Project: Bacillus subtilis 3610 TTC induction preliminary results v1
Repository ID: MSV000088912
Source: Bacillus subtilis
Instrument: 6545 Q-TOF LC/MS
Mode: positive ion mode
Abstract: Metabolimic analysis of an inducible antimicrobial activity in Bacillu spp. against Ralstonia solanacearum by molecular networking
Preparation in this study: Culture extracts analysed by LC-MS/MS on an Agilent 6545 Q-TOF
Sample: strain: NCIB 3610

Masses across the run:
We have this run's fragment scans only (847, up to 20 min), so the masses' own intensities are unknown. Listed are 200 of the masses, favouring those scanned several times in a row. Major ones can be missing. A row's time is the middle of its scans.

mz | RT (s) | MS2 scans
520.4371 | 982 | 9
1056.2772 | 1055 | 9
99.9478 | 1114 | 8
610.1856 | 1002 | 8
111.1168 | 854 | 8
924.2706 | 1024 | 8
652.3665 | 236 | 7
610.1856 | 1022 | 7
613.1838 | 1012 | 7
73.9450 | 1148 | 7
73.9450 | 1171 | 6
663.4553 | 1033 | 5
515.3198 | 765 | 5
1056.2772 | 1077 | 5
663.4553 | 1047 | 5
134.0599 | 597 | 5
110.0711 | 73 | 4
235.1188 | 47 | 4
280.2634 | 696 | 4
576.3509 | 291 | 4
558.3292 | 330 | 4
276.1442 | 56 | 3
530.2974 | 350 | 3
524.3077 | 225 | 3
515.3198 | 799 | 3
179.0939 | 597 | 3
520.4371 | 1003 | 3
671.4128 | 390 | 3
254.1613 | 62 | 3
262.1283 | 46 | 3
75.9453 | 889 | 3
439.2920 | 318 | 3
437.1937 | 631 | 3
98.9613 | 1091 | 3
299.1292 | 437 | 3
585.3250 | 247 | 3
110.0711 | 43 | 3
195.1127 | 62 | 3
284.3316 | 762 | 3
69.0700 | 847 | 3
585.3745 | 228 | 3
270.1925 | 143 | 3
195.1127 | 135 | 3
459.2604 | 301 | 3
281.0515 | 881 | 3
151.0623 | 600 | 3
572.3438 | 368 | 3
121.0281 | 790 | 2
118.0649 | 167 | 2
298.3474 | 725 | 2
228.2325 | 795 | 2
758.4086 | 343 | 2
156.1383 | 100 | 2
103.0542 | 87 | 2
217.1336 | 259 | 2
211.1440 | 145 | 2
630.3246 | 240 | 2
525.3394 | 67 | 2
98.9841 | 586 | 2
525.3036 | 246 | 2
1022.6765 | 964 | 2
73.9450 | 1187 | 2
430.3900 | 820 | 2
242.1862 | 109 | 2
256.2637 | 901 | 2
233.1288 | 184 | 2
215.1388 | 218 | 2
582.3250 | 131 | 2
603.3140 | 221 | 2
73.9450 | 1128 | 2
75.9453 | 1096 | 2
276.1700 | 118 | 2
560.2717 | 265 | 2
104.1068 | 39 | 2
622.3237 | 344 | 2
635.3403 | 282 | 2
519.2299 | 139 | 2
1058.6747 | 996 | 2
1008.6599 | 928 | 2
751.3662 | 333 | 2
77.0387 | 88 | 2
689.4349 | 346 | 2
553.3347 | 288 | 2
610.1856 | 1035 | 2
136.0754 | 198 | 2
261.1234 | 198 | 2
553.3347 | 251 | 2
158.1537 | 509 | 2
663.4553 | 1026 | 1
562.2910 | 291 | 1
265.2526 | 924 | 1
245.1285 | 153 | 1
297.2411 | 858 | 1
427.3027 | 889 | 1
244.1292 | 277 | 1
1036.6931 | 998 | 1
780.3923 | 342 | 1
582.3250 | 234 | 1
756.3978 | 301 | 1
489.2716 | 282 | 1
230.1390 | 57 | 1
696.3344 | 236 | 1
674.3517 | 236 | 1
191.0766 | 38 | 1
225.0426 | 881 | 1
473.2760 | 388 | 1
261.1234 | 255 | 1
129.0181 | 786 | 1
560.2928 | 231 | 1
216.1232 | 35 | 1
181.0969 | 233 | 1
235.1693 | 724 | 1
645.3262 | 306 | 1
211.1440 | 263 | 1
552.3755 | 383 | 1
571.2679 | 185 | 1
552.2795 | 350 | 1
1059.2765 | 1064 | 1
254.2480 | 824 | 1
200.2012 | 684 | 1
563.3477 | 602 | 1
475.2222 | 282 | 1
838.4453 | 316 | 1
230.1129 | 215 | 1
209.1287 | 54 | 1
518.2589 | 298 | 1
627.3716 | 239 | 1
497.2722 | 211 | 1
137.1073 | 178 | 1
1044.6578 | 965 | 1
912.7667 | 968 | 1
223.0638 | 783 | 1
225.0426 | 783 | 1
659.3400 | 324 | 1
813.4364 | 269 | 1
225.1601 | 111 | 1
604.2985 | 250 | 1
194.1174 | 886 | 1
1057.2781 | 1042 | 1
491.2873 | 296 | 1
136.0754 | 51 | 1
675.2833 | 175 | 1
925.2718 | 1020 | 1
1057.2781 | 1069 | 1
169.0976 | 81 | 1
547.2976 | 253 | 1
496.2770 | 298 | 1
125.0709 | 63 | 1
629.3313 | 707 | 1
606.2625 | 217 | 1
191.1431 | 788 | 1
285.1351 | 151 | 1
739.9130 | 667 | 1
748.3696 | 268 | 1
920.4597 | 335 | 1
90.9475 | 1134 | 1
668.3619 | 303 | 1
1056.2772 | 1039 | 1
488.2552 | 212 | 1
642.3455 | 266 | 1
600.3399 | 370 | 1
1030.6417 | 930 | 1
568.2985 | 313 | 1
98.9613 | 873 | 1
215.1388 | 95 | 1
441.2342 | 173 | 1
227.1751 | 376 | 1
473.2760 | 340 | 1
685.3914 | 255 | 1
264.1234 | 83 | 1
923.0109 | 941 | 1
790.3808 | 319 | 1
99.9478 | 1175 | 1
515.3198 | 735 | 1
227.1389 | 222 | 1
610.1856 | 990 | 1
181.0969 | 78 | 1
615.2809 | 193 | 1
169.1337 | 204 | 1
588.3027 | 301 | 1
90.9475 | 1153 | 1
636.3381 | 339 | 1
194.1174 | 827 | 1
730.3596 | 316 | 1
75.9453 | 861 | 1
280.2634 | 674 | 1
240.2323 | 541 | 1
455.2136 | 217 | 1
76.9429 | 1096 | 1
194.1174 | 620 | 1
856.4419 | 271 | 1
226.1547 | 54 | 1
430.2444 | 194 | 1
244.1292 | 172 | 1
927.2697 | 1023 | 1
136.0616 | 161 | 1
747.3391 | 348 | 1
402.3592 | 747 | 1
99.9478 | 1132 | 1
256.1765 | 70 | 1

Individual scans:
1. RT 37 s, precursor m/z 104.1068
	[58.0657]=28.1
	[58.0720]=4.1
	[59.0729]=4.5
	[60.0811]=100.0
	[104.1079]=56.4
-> Choline, C[N+](C)(C)CCO; C5H14NO, [M]+. No standard was run. Confidence 0.93. Likely class: Organonitrogen compounds.
Candidates for C5H14NO [M]+, with the chance of each: Choline, C[N+](C)(C)CCO, p=0.93; something else, p=0.07
Annotated peaks: m/z 104.1079 precursor; m/z 60.0811 C3H10N+ protonated trimethylamine; m/z 58.0657 C3H8N+ dimethyliminium

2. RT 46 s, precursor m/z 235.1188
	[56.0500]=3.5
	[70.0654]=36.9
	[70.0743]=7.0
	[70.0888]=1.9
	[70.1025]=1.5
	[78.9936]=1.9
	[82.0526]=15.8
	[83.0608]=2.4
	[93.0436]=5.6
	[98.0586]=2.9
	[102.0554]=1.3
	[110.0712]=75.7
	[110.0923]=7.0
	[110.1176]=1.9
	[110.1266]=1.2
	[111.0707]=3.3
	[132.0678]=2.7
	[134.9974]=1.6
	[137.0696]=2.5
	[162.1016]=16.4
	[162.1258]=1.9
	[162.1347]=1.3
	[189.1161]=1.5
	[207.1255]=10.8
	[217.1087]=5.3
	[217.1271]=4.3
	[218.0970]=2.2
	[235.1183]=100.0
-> Level 3: C11H14N4O2 | [M+H]+ | Cyclo(his-pro) or isomer | O=C1NC(Cc2cnc[nH]2)C(=O)N2CCCC12. (Organic acids and derivatives / Carboxylic acids and derivatives).
Annotated peaks: m/z 235.1183 precursor; m/z 217.1087 C11H13N4O+ loss of H2O; m/z 162.1016 C9H12N3+ loss of C2H3NO2; m/z 110.0712 C5H8N3+ loss of C6H7NO2; m/z 93.0436 C5H5N2+ loss of C6H10N2O2; m/z 83.0608 C4H7N2+ loss of C7H8N2O2; m/z 70.0654 C4H8N+ loss of C7H7N3O2

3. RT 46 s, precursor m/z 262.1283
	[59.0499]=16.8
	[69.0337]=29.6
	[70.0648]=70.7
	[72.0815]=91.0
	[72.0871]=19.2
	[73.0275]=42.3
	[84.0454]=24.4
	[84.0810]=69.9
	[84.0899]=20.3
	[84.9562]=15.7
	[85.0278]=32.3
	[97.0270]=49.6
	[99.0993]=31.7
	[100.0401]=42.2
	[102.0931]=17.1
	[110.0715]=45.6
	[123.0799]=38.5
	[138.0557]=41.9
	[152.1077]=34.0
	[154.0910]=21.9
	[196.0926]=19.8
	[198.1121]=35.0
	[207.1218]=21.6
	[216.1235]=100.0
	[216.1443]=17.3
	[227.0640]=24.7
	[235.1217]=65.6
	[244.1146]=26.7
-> C11H20NO6+; most likely C11H19NO6 as [M+H]+. No structure assigned. Confidence 0.83. Likely class: Carboxylic acids and derivatives.
Candidates for C11H21NO7 [M+H-H2O]+, with the chance of each: N-(1-Deoxy-1-fructosyl)valine, CC(C)C(NCC1(O)OC(CO)C(O)C1O)C(=O)O, p=0.04; N-(1-deoxy-fructopyranos-1-yl)-valine betaine, CC(C)C(NCC1(O)OCC(O)C(O)C1O)C(=O)O, p=0.04; CC(C)C(NCC(=O)C(O)C(O)C(O)CO)C(=O)O, p=0.03; something else, p=0.89
Annotated peaks: m/z 216.1235 C10H18NO4+ loss of CH2O2; m/z 207.1218 C9H19O5+ loss of C2HNO; m/z 198.1121 C10H16NO3+ loss of CH2O2 + H2O; m/z 152.1077 C9H14NO+ loss of C2H6O5; m/z 138.0557 C7H8NO2+; m/z 123.0799 C8H11O+ loss of C3H9NO5; m/z 100.0401 C4H6NO2+ loss of C7H14O4; m/z 85.0278 C4H5O2+ loss of C7H15NO4; m/z 84.0810 C5H10N+ loss of C6H10O6; m/z 73.0275 C3H5O2+ loss of C8H15NO4; m/z 72.0815 C4H10N+ loss of C7H10O6; m/z 70.0648 C4H8N+ loss of C7H12O6; m/z 69.0337 C4H5O+ loss of C7H15NO5; m/z 59.0499 C3H7O+

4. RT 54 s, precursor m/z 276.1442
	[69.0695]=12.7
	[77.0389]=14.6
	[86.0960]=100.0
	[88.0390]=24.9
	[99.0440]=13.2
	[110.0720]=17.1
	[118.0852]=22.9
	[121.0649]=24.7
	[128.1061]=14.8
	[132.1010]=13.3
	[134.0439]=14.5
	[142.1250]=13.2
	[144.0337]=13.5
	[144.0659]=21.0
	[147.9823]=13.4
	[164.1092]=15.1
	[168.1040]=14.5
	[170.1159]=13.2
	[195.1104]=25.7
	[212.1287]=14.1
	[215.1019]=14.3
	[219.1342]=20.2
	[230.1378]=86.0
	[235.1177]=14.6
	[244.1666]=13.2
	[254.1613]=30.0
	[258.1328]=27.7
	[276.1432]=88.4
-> C12H22NO6+; most likely C12H21NO6 as [M+H]+. No structure assigned. Confidence 0.96. Likely class: Carboxylic acids and derivatives.
Annotated peaks: m/z 276.1432 precursor; m/z 258.1328 C12H20NO5+ loss of H2O; m/z 235.1177 C10H19O6+ loss of C2H3N; m/z 230.1378 C11H20NO4+ loss of CH2O2; m/z 212.1287 C11H18NO3+ loss of CH2O2 + H2O; m/z 144.0659 C6H10NO3+ loss of C6H12O3; m/z 134.0439 C4H8NO4+ loss of C8H14O2; m/z 132.1010 C6H14NO2+ loss of C6H8O4; m/z 128.1061 C7H14NO+ loss of C5H8O5; m/z 121.0649 C8H9O+; m/z 118.0852 C5H12NO2+ loss of C7H10O4; m/z 99.0440 C5H7O2+ loss of C7H15NO4; m/z 88.0390 C3H6NO2+ loss of C9H16O4; m/z 86.0960 C5H12N+ loss of C7H10O6; m/z 77.0389 C6H5+; m/z 69.0695 C5H9+

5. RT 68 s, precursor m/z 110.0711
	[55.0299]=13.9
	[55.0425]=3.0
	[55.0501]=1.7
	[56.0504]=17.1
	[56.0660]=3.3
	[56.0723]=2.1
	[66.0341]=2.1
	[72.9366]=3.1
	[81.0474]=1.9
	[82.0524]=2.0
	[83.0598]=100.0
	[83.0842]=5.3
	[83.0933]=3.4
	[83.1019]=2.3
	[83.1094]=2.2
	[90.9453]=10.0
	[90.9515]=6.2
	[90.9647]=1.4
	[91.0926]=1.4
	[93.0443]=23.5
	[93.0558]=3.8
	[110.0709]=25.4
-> C5H8N3+; most likely C5H7N3 as [M+H]+. No structure assigned. Confidence 0.90.
Candidates for C5H7N3 [M+H]+, with the chance of each: 2-(1H-imidazol-5-yl)ethenamine, NC=Cc1cnc[nH]1, p=0.07; 3,4-diaminopyridine, N=c1cc[nH]cc1N, p=0.06; 5-ethenyl-1H-imidazol-4-amine, C=Cc1[nH]cnc1N, p=0.03; something else, p=0.84
Annotated peaks: m/z 110.0709 precursor; m/z 93.0443 C5H5N2+ loss of NH3; m/z 83.0598 C4H7N2+ loss of HCN; m/z 56.0504 C3H6N+ loss of C2H2N2; m/z 55.0299 C2H3N2+ loss of C3H5N

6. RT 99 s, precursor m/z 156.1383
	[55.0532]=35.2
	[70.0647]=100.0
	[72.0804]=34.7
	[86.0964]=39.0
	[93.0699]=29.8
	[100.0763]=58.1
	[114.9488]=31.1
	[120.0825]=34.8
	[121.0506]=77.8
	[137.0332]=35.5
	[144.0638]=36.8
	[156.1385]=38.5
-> C9H18NO+; most likely C9H17NO as [M+H]+. No structure assigned. Confidence 0.90.
Candidates for C9H17NO [M+H]+, with the chance of each: 2-(1-pyrrolidinyl)-3-pentanone, CCC(=O)C(C)N1CCCC1, p=0.21; N-non-7-en-4-ylidenehydroxylamine, CC=CCCC(CCC)=NO, p=0.09; 4,4-diethyl-3,3-dimethylazetidin-2-one, CCC1(CC)NC(=O)C1(C)C, p=0.07; something else, p=0.63
Annotated peaks: m/z 156.1385 precursor; m/z 100.0763 C5H10NO+ loss of C4H8; m/z 93.0699 C7H9+; m/z 86.0964 C5H12N+ loss of C4H6O; m/z 72.0804 C4H10N+ loss of C5H8O; m/z 70.0647 C4H8N+ loss of C5H10O; m/z 55.0532 C4H7+ loss of C5H11NO

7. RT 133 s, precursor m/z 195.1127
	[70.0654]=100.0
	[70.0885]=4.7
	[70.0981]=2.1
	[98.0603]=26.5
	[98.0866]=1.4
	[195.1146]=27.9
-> C10H15N2O2+; most likely C10H14N2O2 as [M+H]+. No structure assigned. Confidence 0.90.
Candidates for C10H14N2O2 [M+H]+, with the chance of each: O=C1C2CCCN2C(=O)C2CCCN12, p=0.34; something else, p=0.66
Annotated peaks: m/z 195.1146 precursor; m/z 98.0603 C5H8NO+ loss of C5H7NO; m/z 70.0654 C4H8N+ loss of C6H7NO2

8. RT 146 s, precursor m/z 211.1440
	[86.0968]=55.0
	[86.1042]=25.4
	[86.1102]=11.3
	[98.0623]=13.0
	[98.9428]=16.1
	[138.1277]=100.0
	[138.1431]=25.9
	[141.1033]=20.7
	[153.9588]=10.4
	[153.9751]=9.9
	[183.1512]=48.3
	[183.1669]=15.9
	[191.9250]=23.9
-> [M+H]+ of C11H18N2O2; a weak lead is Cyclo(proline-leucine), CC(C)CC1NC(=O)C2CCCN2C1=O or something close to it.

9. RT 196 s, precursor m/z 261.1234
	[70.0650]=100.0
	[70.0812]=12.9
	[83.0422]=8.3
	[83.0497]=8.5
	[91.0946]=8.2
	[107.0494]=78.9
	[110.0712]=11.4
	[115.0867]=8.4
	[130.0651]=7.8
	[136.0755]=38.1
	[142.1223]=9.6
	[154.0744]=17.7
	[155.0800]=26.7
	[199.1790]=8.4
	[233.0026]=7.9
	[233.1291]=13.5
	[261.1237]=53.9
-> Formula C14H16N2O3, ion [M+H]+. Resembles cyclo(tyrosyl-prolyl) (O=C1C(Cc2ccc(O)cc2)N=C(O)C2CCCN12) but not peak for peak; possibly an isomer. (Organic acids and derivatives > Carboxylic acids and derivatives).
Annotated peaks: m/z 261.1237 precursor; m/z 233.1291 C13H17N2O2+ loss of CO; m/z 154.0744 C7H10N2O2+•; m/z 136.0755 C8H10NO+ loss of C6H7NO2; m/z 107.0494 C7H7O+ loss of C7H10N2O2; m/z 70.0650 C4H8N+ loss of C10H9NO3

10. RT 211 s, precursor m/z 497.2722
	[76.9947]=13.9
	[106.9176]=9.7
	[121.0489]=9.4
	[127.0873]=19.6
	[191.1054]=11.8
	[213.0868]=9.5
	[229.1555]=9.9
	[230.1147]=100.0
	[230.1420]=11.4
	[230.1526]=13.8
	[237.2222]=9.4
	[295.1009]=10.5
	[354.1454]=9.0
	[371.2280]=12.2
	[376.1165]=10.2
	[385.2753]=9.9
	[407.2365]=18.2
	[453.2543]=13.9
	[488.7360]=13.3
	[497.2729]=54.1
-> [M+H]+ of C22H36N6O7; a weak lead is CCC(C)C(NC(=O)C1CCCN1C(=O)CN)C(=O)N1CCCC1C(=O)NC(CC(N)=O)C(=O)O or something close to it. Confidence 0.51. Likely class: Polypeptides. A better scan would help confirm this.
Candidates for C22H36N6O7 [M+H]+, with the chance of each: CCC(C)C(NC(=O)C1CCCN1C(=O)CN)C(=O)N1CCCC1C(=O)NC(CC(N)=O)C(=O)O, p=0.27; CC(C)CC(NC(=O)C1CCCN1C(=O)CN)C(=O)N1CCCC1C(=O)NC(CC(N)=O)C(=O)O (in silico), p=0.08; something else, p=0.65
Annotated peaks: m/z 497.2729 precursor; m/z 371.2280 C17H31N4O5+ loss of C5H6N2O2; m/z 354.1454 C19H20N3O4+; m/z 295.1009 C7H15N6O7+; m/z 237.2222 C16H29O+; m/z 230.1420 C14H18N2O+•; m/z 229.1555 C11H21N2O3+; m/z 127.0873 C6H11N2O+; m/z 121.0489 C4H9O4+

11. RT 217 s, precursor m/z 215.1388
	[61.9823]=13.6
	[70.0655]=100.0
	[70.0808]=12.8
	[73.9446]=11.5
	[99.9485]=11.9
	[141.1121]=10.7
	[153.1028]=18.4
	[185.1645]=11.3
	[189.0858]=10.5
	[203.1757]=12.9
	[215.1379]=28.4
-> C10H19N2O3+; most likely C10H18N2O3 as [M+H]+. No structure assigned. Confidence 0.80.
Candidates for C10H18N2O3 [M+H]+, with the chance of each: H-Pro-Val-OH, CC(C)C(NC(=O)C1CCCN1)C(=O)O, p=0.16; something else, p=0.84
Annotated peaks: m/z 215.1379 precursor; m/z 153.1028 C8H13N2O+ loss of C2H6O2; m/z 70.0655 C4H8N+ loss of C6H11NO3

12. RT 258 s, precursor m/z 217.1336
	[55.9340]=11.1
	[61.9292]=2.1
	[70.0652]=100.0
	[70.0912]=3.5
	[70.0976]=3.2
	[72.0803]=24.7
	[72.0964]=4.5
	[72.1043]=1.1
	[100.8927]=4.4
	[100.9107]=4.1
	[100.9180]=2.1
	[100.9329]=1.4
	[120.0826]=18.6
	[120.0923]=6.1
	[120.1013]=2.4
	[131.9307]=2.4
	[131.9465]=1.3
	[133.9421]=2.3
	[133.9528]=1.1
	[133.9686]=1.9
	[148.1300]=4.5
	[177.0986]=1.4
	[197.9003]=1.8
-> C13H17N2O+; most likely C13H16N2O as [M+H]+. No structure assigned. Confidence 0.91.
Annotated peaks: m/z 72.0803 C4H10N+ loss of C9H7NO; m/z 70.0652 C4H8N+ loss of C9H9NO

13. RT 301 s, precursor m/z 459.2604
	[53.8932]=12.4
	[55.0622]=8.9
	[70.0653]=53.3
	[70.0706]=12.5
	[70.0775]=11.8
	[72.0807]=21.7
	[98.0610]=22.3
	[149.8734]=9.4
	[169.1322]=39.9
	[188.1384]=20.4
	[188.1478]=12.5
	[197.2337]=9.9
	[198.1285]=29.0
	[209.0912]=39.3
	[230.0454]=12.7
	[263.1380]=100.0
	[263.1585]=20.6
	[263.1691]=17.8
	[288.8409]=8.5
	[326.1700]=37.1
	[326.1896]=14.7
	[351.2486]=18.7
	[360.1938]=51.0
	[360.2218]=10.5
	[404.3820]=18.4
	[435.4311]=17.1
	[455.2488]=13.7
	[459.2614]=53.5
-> C24H35N4O5+; most likely C24H34N4O5 as [M+H]+. No structure assigned. Confidence 0.96.
Candidates for C24H34N4O5 [M+H]+, with the chance of each: CC(C)C(N)C(=O)N1CCCC1C(=O)N1CCCC1C(=O)NC(Cc1ccccc1)C(=O)O (in silico), p=0.19; something else, p=0.81
Annotated peaks: m/z 459.2614 precursor; m/z 326.1700 C15H24N3O5+ loss of C9H11N; m/z 263.1585 C11H23N2O5+ loss of C13H12N2; m/z 263.1380 C14H19N2O3+ loss of C10H16N2O2; m/z 230.0454 C12H8NO4+; m/z 209.0912 C10H13N2O3+; m/z 198.1285 C14H16N+; m/z 188.1384 C8H18N3O2+; m/z 98.0610 C5H8NO+; m/z 72.0807 C4H10N+; m/z 70.0653 C4H8N+

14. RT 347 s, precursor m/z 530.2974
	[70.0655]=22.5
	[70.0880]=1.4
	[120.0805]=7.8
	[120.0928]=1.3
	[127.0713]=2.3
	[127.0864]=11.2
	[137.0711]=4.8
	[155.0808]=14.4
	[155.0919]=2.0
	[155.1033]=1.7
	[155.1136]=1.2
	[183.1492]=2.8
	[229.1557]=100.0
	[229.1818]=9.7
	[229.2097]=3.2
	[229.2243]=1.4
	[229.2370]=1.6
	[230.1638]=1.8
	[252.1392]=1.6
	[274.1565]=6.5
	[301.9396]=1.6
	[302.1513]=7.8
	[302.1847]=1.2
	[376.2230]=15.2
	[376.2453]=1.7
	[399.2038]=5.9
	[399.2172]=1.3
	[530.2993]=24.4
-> C27H40N5O6+; most likely C27H39N5O6 as [M+H]+. No structure assigned. Confidence 0.96. Likely class: Polypeptides.
Candidates for C27H39N5O6 [M+H]+, with the chance of each: CCC(C)C(NC(=O)C1CCCN1C(=O)C(Cc1ccccc1)NC(=O)C1CCCN1C(=O)CN)C(=O)O, p=0.49; CC(C)CC(NC(=O)C1CCCN1C(=O)C(Cc1ccccc1)NC(=O)C1CCCN1C(=O)CN)C(=O)O, p=0.21; something else, p=0.30
Annotated peaks: m/z 530.2993 precursor; m/z 376.2230 C20H30N3O4+ loss of C7H10N2O2; m/z 229.1557 C11H21N2O3+; m/z 155.0808 C7H11N2O2+; m/z 137.0711 C7H9N2O+; m/z 127.0864 C6H11N2O+; m/z 120.0805 C8H10N+; m/z 70.0655 C4H8N+

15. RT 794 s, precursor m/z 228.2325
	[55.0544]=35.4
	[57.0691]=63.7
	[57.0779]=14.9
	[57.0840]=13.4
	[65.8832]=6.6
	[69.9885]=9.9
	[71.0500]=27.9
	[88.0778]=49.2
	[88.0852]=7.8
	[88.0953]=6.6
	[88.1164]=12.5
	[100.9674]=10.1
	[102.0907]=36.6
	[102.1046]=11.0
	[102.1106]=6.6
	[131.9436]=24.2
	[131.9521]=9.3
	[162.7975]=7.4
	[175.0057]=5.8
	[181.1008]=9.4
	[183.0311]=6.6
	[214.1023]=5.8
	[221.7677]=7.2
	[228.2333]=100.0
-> [M+H]+ of C14H29NO; a weak lead is Tetradecanamide, CCCCCCCCCCCCCC(N)=O or something close to it.

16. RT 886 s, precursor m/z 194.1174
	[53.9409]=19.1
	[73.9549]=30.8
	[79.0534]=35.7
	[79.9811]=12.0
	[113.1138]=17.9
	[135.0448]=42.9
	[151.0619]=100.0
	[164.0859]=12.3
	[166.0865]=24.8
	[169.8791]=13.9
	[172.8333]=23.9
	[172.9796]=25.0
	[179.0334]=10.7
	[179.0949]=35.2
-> [M+H]+ of C11H15NO2; best candidate, uncertain: Ethyl 4-(dimethylamino)benzoate, CCOC(=O)c1ccc(N(C)C)cc1. Confidence 0.57.
Candidates for C11H15NO2 [M+H]+, with the chance of each: Ethyl 4-(dimethylamino)benzoate, CCOC(=O)c1ccc(N(C)C)cc1, p=0.57; something else, p=0.43
Annotated peaks: m/z 179.0949 C10H13NO2+•; m/z 166.0865 C9H12NO2+ loss of C2H4; m/z 151.0619 C8H9NO2+•; m/z 135.0448 C8H7O2+ loss of C3H9N; m/z 79.0534 C6H7+ loss of C5H9NO2

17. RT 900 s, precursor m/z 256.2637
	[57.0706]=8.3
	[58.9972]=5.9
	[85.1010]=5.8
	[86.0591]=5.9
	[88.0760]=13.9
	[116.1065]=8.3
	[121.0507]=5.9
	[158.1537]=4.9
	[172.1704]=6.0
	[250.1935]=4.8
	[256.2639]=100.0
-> C16H34NO+; most likely C16H33NO as [M+H]+. No structure assigned. Confidence 1.00. Likely class: Fatty Acyls.
Annotated peaks: m/z 256.2639 precursor; m/z 172.1704 C10H22NO+ loss of C6H12; m/z 158.1537 C9H20NO+ loss of C7H14; m/z 116.1065 C6H14NO+ loss of C10H20; m/z 88.0760 C4H10NO+ loss of C12H24; m/z 86.0591 C4H8NO+ loss of C12H26; m/z 85.1010 C6H13+ loss of C10H21NO; m/z 57.0706 C4H9+ loss of C12H25NO

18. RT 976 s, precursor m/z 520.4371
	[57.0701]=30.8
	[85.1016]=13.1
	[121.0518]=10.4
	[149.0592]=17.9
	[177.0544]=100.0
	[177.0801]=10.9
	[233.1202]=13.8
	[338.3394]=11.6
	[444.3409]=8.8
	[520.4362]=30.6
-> C32H58NO4+; most likely C32H54O4 as [M+NH4]+. No structure assigned. Confidence 0.96.
Annotated peaks: m/z 520.4362 precursor; m/z 338.3394 C22H44NO+ loss of C10H14O3; m/z 177.0544 C10H9O3+; m/z 149.0592 C9H9O2+; m/z 85.1016 C6H13+; m/z 57.0701 C4H9+

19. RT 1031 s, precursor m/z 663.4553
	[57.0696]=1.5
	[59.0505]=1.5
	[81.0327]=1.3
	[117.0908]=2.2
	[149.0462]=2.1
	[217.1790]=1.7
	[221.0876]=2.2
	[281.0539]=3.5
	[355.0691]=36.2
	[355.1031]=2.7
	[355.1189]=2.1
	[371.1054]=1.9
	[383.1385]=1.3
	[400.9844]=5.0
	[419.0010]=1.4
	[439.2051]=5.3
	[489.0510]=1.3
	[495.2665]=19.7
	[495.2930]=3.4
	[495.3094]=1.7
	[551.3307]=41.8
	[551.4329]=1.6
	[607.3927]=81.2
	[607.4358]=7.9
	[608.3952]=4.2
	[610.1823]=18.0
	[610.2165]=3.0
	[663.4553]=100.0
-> C42H64O4P+; most likely C42H63O4P as [M+H]+. No structure assigned. Confidence 0.89. Likely class: Organic phosphoric acids and derivatives.
Candidates for C42H63O4P [M+H]+, with the chance of each: Tris(2,4-di-tert-butylphenyl)phosphate, CC(C)(C)c1ccc(OP(=O)(Oc2ccc(C(C)(C)C)cc2C(C)(C)C)Oc2ccc(C(C)(C)C)cc2C(C)(C)C)c(C(C)(C)C)c1, p=0.43; CC(C)(C)c1cc(OP(=O)(Oc2ccc(C(C)(C)C)cc2C(C)(C)C)Oc2ccc(C(C)(C)C)cc2C(C)(C)C)cc(C(C)(C)C)c1, p=0.03; something else, p=0.54
Annotated peaks: m/z 663.4553 precursor; m/z 607.3927 C38H56O4P+ loss of C4H8; m/z 551.3307 C34H48O4P+ loss of C8H16; m/z 495.2665 C30H40O4P+ loss of C12H24; m/z 439.2051 C26H32O4P+

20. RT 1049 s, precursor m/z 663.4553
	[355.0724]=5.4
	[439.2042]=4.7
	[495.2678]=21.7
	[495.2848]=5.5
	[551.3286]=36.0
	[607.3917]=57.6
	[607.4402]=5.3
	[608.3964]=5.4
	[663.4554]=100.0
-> [M+H]+ of C42H63O4P, probably Tris(2,4-di-tert-butylphenyl)phosphate, CC(C)(C)c1ccc(OP(=O)(Oc2ccc(C(C)(C)C)cc2C(C)(C)C)Oc2ccc(C(C)(C)C)cc2C(C)(C)C)c(C(C)(C)C)c1. Confidence 0.76. Likely class: Organic phosphoric acids and derivatives.
Candidates for C42H63O4P [M+H]+, with the chance of each: Tris(2,4-di-tert-butylphenyl)phosphate, CC(C)(C)c1ccc(OP(=O)(Oc2ccc(C(C)(C)C)cc2C(C)(C)C)Oc2ccc(C(C)(C)C)cc2C(C)(C)C)c(C(C)(C)C)c1, p=0.76; something else, p=0.24
Annotated peaks: m/z 663.4554 precursor; m/z 607.3917 C38H56O4P+ loss of C4H8; m/z 551.3286 C34H48O4P+ loss of C8H16; m/z 495.2678 C30H40O4P+ loss of C12H24; m/z 439.2042 C26H32O4P+

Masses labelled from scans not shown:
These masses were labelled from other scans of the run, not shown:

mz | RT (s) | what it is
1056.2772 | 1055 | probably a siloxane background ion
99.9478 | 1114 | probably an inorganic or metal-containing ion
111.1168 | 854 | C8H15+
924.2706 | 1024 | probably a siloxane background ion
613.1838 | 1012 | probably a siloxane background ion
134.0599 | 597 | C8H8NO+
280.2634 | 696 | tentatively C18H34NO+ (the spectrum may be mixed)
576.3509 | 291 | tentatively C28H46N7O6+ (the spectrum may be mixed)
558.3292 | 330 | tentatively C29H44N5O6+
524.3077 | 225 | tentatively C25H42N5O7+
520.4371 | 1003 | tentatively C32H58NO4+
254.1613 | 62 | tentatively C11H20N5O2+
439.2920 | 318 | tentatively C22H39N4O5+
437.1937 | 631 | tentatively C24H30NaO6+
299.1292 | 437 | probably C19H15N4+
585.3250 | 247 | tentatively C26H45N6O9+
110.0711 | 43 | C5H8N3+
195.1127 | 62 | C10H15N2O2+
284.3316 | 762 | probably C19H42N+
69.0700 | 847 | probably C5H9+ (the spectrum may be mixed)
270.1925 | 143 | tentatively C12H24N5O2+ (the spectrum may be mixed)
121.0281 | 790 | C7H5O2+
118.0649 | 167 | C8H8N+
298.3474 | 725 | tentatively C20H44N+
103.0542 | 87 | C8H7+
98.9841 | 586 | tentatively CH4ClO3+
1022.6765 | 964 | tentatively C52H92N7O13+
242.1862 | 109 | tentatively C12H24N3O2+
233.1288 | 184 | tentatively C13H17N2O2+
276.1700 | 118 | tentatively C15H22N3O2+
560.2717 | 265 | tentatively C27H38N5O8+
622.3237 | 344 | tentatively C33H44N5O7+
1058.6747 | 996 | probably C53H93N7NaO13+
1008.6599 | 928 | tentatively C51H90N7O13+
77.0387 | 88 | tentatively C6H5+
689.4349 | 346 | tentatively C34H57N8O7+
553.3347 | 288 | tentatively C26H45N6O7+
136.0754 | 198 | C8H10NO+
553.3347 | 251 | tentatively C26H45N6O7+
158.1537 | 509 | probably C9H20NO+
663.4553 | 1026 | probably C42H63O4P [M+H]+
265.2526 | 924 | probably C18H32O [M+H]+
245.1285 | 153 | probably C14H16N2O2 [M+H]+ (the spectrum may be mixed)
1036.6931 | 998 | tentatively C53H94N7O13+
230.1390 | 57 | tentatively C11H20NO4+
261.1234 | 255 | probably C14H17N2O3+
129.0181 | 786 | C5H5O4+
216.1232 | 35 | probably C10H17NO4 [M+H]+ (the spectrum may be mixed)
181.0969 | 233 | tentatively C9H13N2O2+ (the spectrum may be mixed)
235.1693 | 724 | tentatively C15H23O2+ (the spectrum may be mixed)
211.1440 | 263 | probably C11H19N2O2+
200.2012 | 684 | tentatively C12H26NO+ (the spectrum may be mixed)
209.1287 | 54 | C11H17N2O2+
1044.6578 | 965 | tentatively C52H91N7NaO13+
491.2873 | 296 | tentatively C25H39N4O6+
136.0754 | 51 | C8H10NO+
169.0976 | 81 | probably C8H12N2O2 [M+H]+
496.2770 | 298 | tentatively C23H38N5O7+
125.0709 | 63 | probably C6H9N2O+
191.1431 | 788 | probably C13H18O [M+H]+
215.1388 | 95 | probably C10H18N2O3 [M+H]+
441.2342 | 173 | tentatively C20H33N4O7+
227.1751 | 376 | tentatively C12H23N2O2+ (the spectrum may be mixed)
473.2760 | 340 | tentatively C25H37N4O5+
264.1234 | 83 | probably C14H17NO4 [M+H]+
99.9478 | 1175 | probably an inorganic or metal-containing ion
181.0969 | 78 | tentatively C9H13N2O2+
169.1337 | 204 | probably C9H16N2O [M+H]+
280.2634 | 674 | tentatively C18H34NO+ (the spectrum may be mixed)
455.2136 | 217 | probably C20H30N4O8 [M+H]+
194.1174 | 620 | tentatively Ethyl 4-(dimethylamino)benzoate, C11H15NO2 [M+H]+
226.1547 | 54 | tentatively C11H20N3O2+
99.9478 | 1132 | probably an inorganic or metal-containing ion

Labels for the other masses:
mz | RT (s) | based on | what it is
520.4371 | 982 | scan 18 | probably C32H54O4 [M+NH4]+
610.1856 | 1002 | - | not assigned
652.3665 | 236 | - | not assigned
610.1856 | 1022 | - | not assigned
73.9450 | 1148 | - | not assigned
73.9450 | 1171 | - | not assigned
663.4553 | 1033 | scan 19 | probably C42H63O4P [M+H]+
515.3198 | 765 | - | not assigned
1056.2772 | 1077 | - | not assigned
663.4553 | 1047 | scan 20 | likely Tris(2,4-di-tert-butylphenyl)phosphate, C42H63O4P [M+H]+, usually a lab contaminant
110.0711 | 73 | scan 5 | probably C5H7N3 [M+H]+
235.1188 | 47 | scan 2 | tentatively Cyclo(his-pro) or an isomer, C11H14N4O2 [M+H]+
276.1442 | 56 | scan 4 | probably C12H21NO6 [M+H]+
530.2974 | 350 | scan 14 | probably C27H39N5O6 [M+H]+
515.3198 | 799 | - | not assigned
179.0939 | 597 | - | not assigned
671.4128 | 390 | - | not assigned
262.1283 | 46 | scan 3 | probably C11H19NO6 [M+H]+
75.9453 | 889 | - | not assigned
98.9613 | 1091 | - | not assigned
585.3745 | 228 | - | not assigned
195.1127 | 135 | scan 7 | probably C10H14N2O2 [M+H]+
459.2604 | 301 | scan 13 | probably C24H34N4O5 [M+H]+
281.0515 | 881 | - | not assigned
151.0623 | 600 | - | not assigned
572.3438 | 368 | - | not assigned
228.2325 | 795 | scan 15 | tentatively Tetradecanamide or an isomer, C14H29NO [M+H]+, usually a lab contaminant
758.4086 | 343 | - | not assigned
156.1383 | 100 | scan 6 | probably C9H17NO [M+H]+
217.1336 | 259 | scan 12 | probably C13H16N2O [M+H]+
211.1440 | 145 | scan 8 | tentatively Cyclo(proline-leucine) or an isomer, C11H18N2O2 [M+H]+
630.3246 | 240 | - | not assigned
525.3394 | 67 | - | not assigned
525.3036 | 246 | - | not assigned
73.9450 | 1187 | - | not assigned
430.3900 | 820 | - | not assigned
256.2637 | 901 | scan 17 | probably C16H33NO [M+H]+
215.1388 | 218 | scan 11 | probably C10H18N2O3 [M+H]+
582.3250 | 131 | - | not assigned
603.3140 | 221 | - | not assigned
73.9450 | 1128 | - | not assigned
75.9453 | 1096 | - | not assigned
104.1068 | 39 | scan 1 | Choline, C5H14NO [M]+
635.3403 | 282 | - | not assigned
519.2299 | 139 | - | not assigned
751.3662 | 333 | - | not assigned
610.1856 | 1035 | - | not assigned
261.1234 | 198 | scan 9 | tentatively cyclo(tyrosyl-prolyl) or an isomer, C14H16N2O3 [M+H]+
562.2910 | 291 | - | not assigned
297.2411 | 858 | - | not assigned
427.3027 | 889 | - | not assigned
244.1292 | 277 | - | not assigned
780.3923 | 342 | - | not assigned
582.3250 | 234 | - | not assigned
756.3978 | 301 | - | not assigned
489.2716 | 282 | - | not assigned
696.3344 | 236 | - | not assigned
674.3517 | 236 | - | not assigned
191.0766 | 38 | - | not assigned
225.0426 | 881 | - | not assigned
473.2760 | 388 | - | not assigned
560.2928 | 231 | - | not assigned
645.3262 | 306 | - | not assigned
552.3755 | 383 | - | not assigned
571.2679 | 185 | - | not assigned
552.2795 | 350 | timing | probably [M+Na]+ of the molecule that gives 530.2974 (C27H39N5O6)
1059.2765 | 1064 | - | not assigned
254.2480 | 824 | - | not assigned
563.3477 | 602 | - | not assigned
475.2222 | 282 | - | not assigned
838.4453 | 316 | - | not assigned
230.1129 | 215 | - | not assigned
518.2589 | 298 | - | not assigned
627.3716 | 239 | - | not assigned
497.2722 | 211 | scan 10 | tentatively CCC(C)C(NC(=O)C1CCCN1C(=O)CN)C(=O)N1CCCC1C(=O)NC(CC(N)=O)C(=O)O or an isomer, C22H36N6O7 [M+H]+
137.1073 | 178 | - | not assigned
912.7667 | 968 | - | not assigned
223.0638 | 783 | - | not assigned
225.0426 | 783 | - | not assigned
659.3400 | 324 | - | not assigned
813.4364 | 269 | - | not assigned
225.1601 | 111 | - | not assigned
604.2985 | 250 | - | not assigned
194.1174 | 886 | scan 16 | tentatively Ethyl 4-(dimethylamino)benzoate, C11H15NO2 [M+H]+
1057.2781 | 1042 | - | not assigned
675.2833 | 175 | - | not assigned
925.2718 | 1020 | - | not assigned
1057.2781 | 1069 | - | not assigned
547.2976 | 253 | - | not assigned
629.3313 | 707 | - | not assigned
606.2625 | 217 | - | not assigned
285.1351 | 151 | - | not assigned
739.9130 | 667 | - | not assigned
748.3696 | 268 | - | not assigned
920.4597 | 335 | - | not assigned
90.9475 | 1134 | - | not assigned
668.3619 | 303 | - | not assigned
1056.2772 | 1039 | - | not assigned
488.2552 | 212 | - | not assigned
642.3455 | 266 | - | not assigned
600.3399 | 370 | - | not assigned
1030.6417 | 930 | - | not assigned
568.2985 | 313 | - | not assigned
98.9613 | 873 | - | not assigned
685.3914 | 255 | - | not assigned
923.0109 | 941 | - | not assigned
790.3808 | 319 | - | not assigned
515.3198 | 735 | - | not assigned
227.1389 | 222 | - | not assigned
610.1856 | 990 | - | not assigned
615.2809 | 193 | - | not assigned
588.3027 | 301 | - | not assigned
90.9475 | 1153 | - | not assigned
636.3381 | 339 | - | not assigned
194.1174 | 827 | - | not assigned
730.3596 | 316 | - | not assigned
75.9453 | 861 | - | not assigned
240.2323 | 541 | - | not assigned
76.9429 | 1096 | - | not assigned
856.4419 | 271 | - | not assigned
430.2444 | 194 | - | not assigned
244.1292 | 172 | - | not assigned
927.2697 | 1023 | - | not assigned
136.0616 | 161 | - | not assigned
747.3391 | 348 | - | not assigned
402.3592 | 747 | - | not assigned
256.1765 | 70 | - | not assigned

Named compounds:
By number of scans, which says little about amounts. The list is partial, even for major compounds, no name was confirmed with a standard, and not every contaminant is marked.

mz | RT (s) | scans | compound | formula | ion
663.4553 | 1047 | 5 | likely Tris(2,4-di-tert-butylphenyl)phosphate, usually a lab contaminant | C42H63O4P | [M+H]+
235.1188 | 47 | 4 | tentatively Cyclo(his-pro) or an isomer | C11H14N4O2 | [M+H]+
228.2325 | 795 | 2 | tentatively Tetradecanamide or an isomer, usually a lab contaminant | C14H29NO | [M+H]+
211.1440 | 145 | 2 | tentatively Cyclo(proline-leucine) or an isomer | C11H18N2O2 | [M+H]+
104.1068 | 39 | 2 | Choline | C5H14NO | [M]+
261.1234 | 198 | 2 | tentatively cyclo(tyrosyl-prolyl) or an isomer | C14H16N2O3 | [M+H]+
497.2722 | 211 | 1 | tentatively CCC(C)C(NC(=O)C1CCCN1C(=O)CN)C(=O)N1CCCC1C(=O)NC(CC(N)=O)C(=O)O or an isomer | C22H36N6O7 | [M+H]+
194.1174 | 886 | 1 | tentatively Ethyl 4-(dimethylamino)benzoate | C11H15NO2 | [M+H]+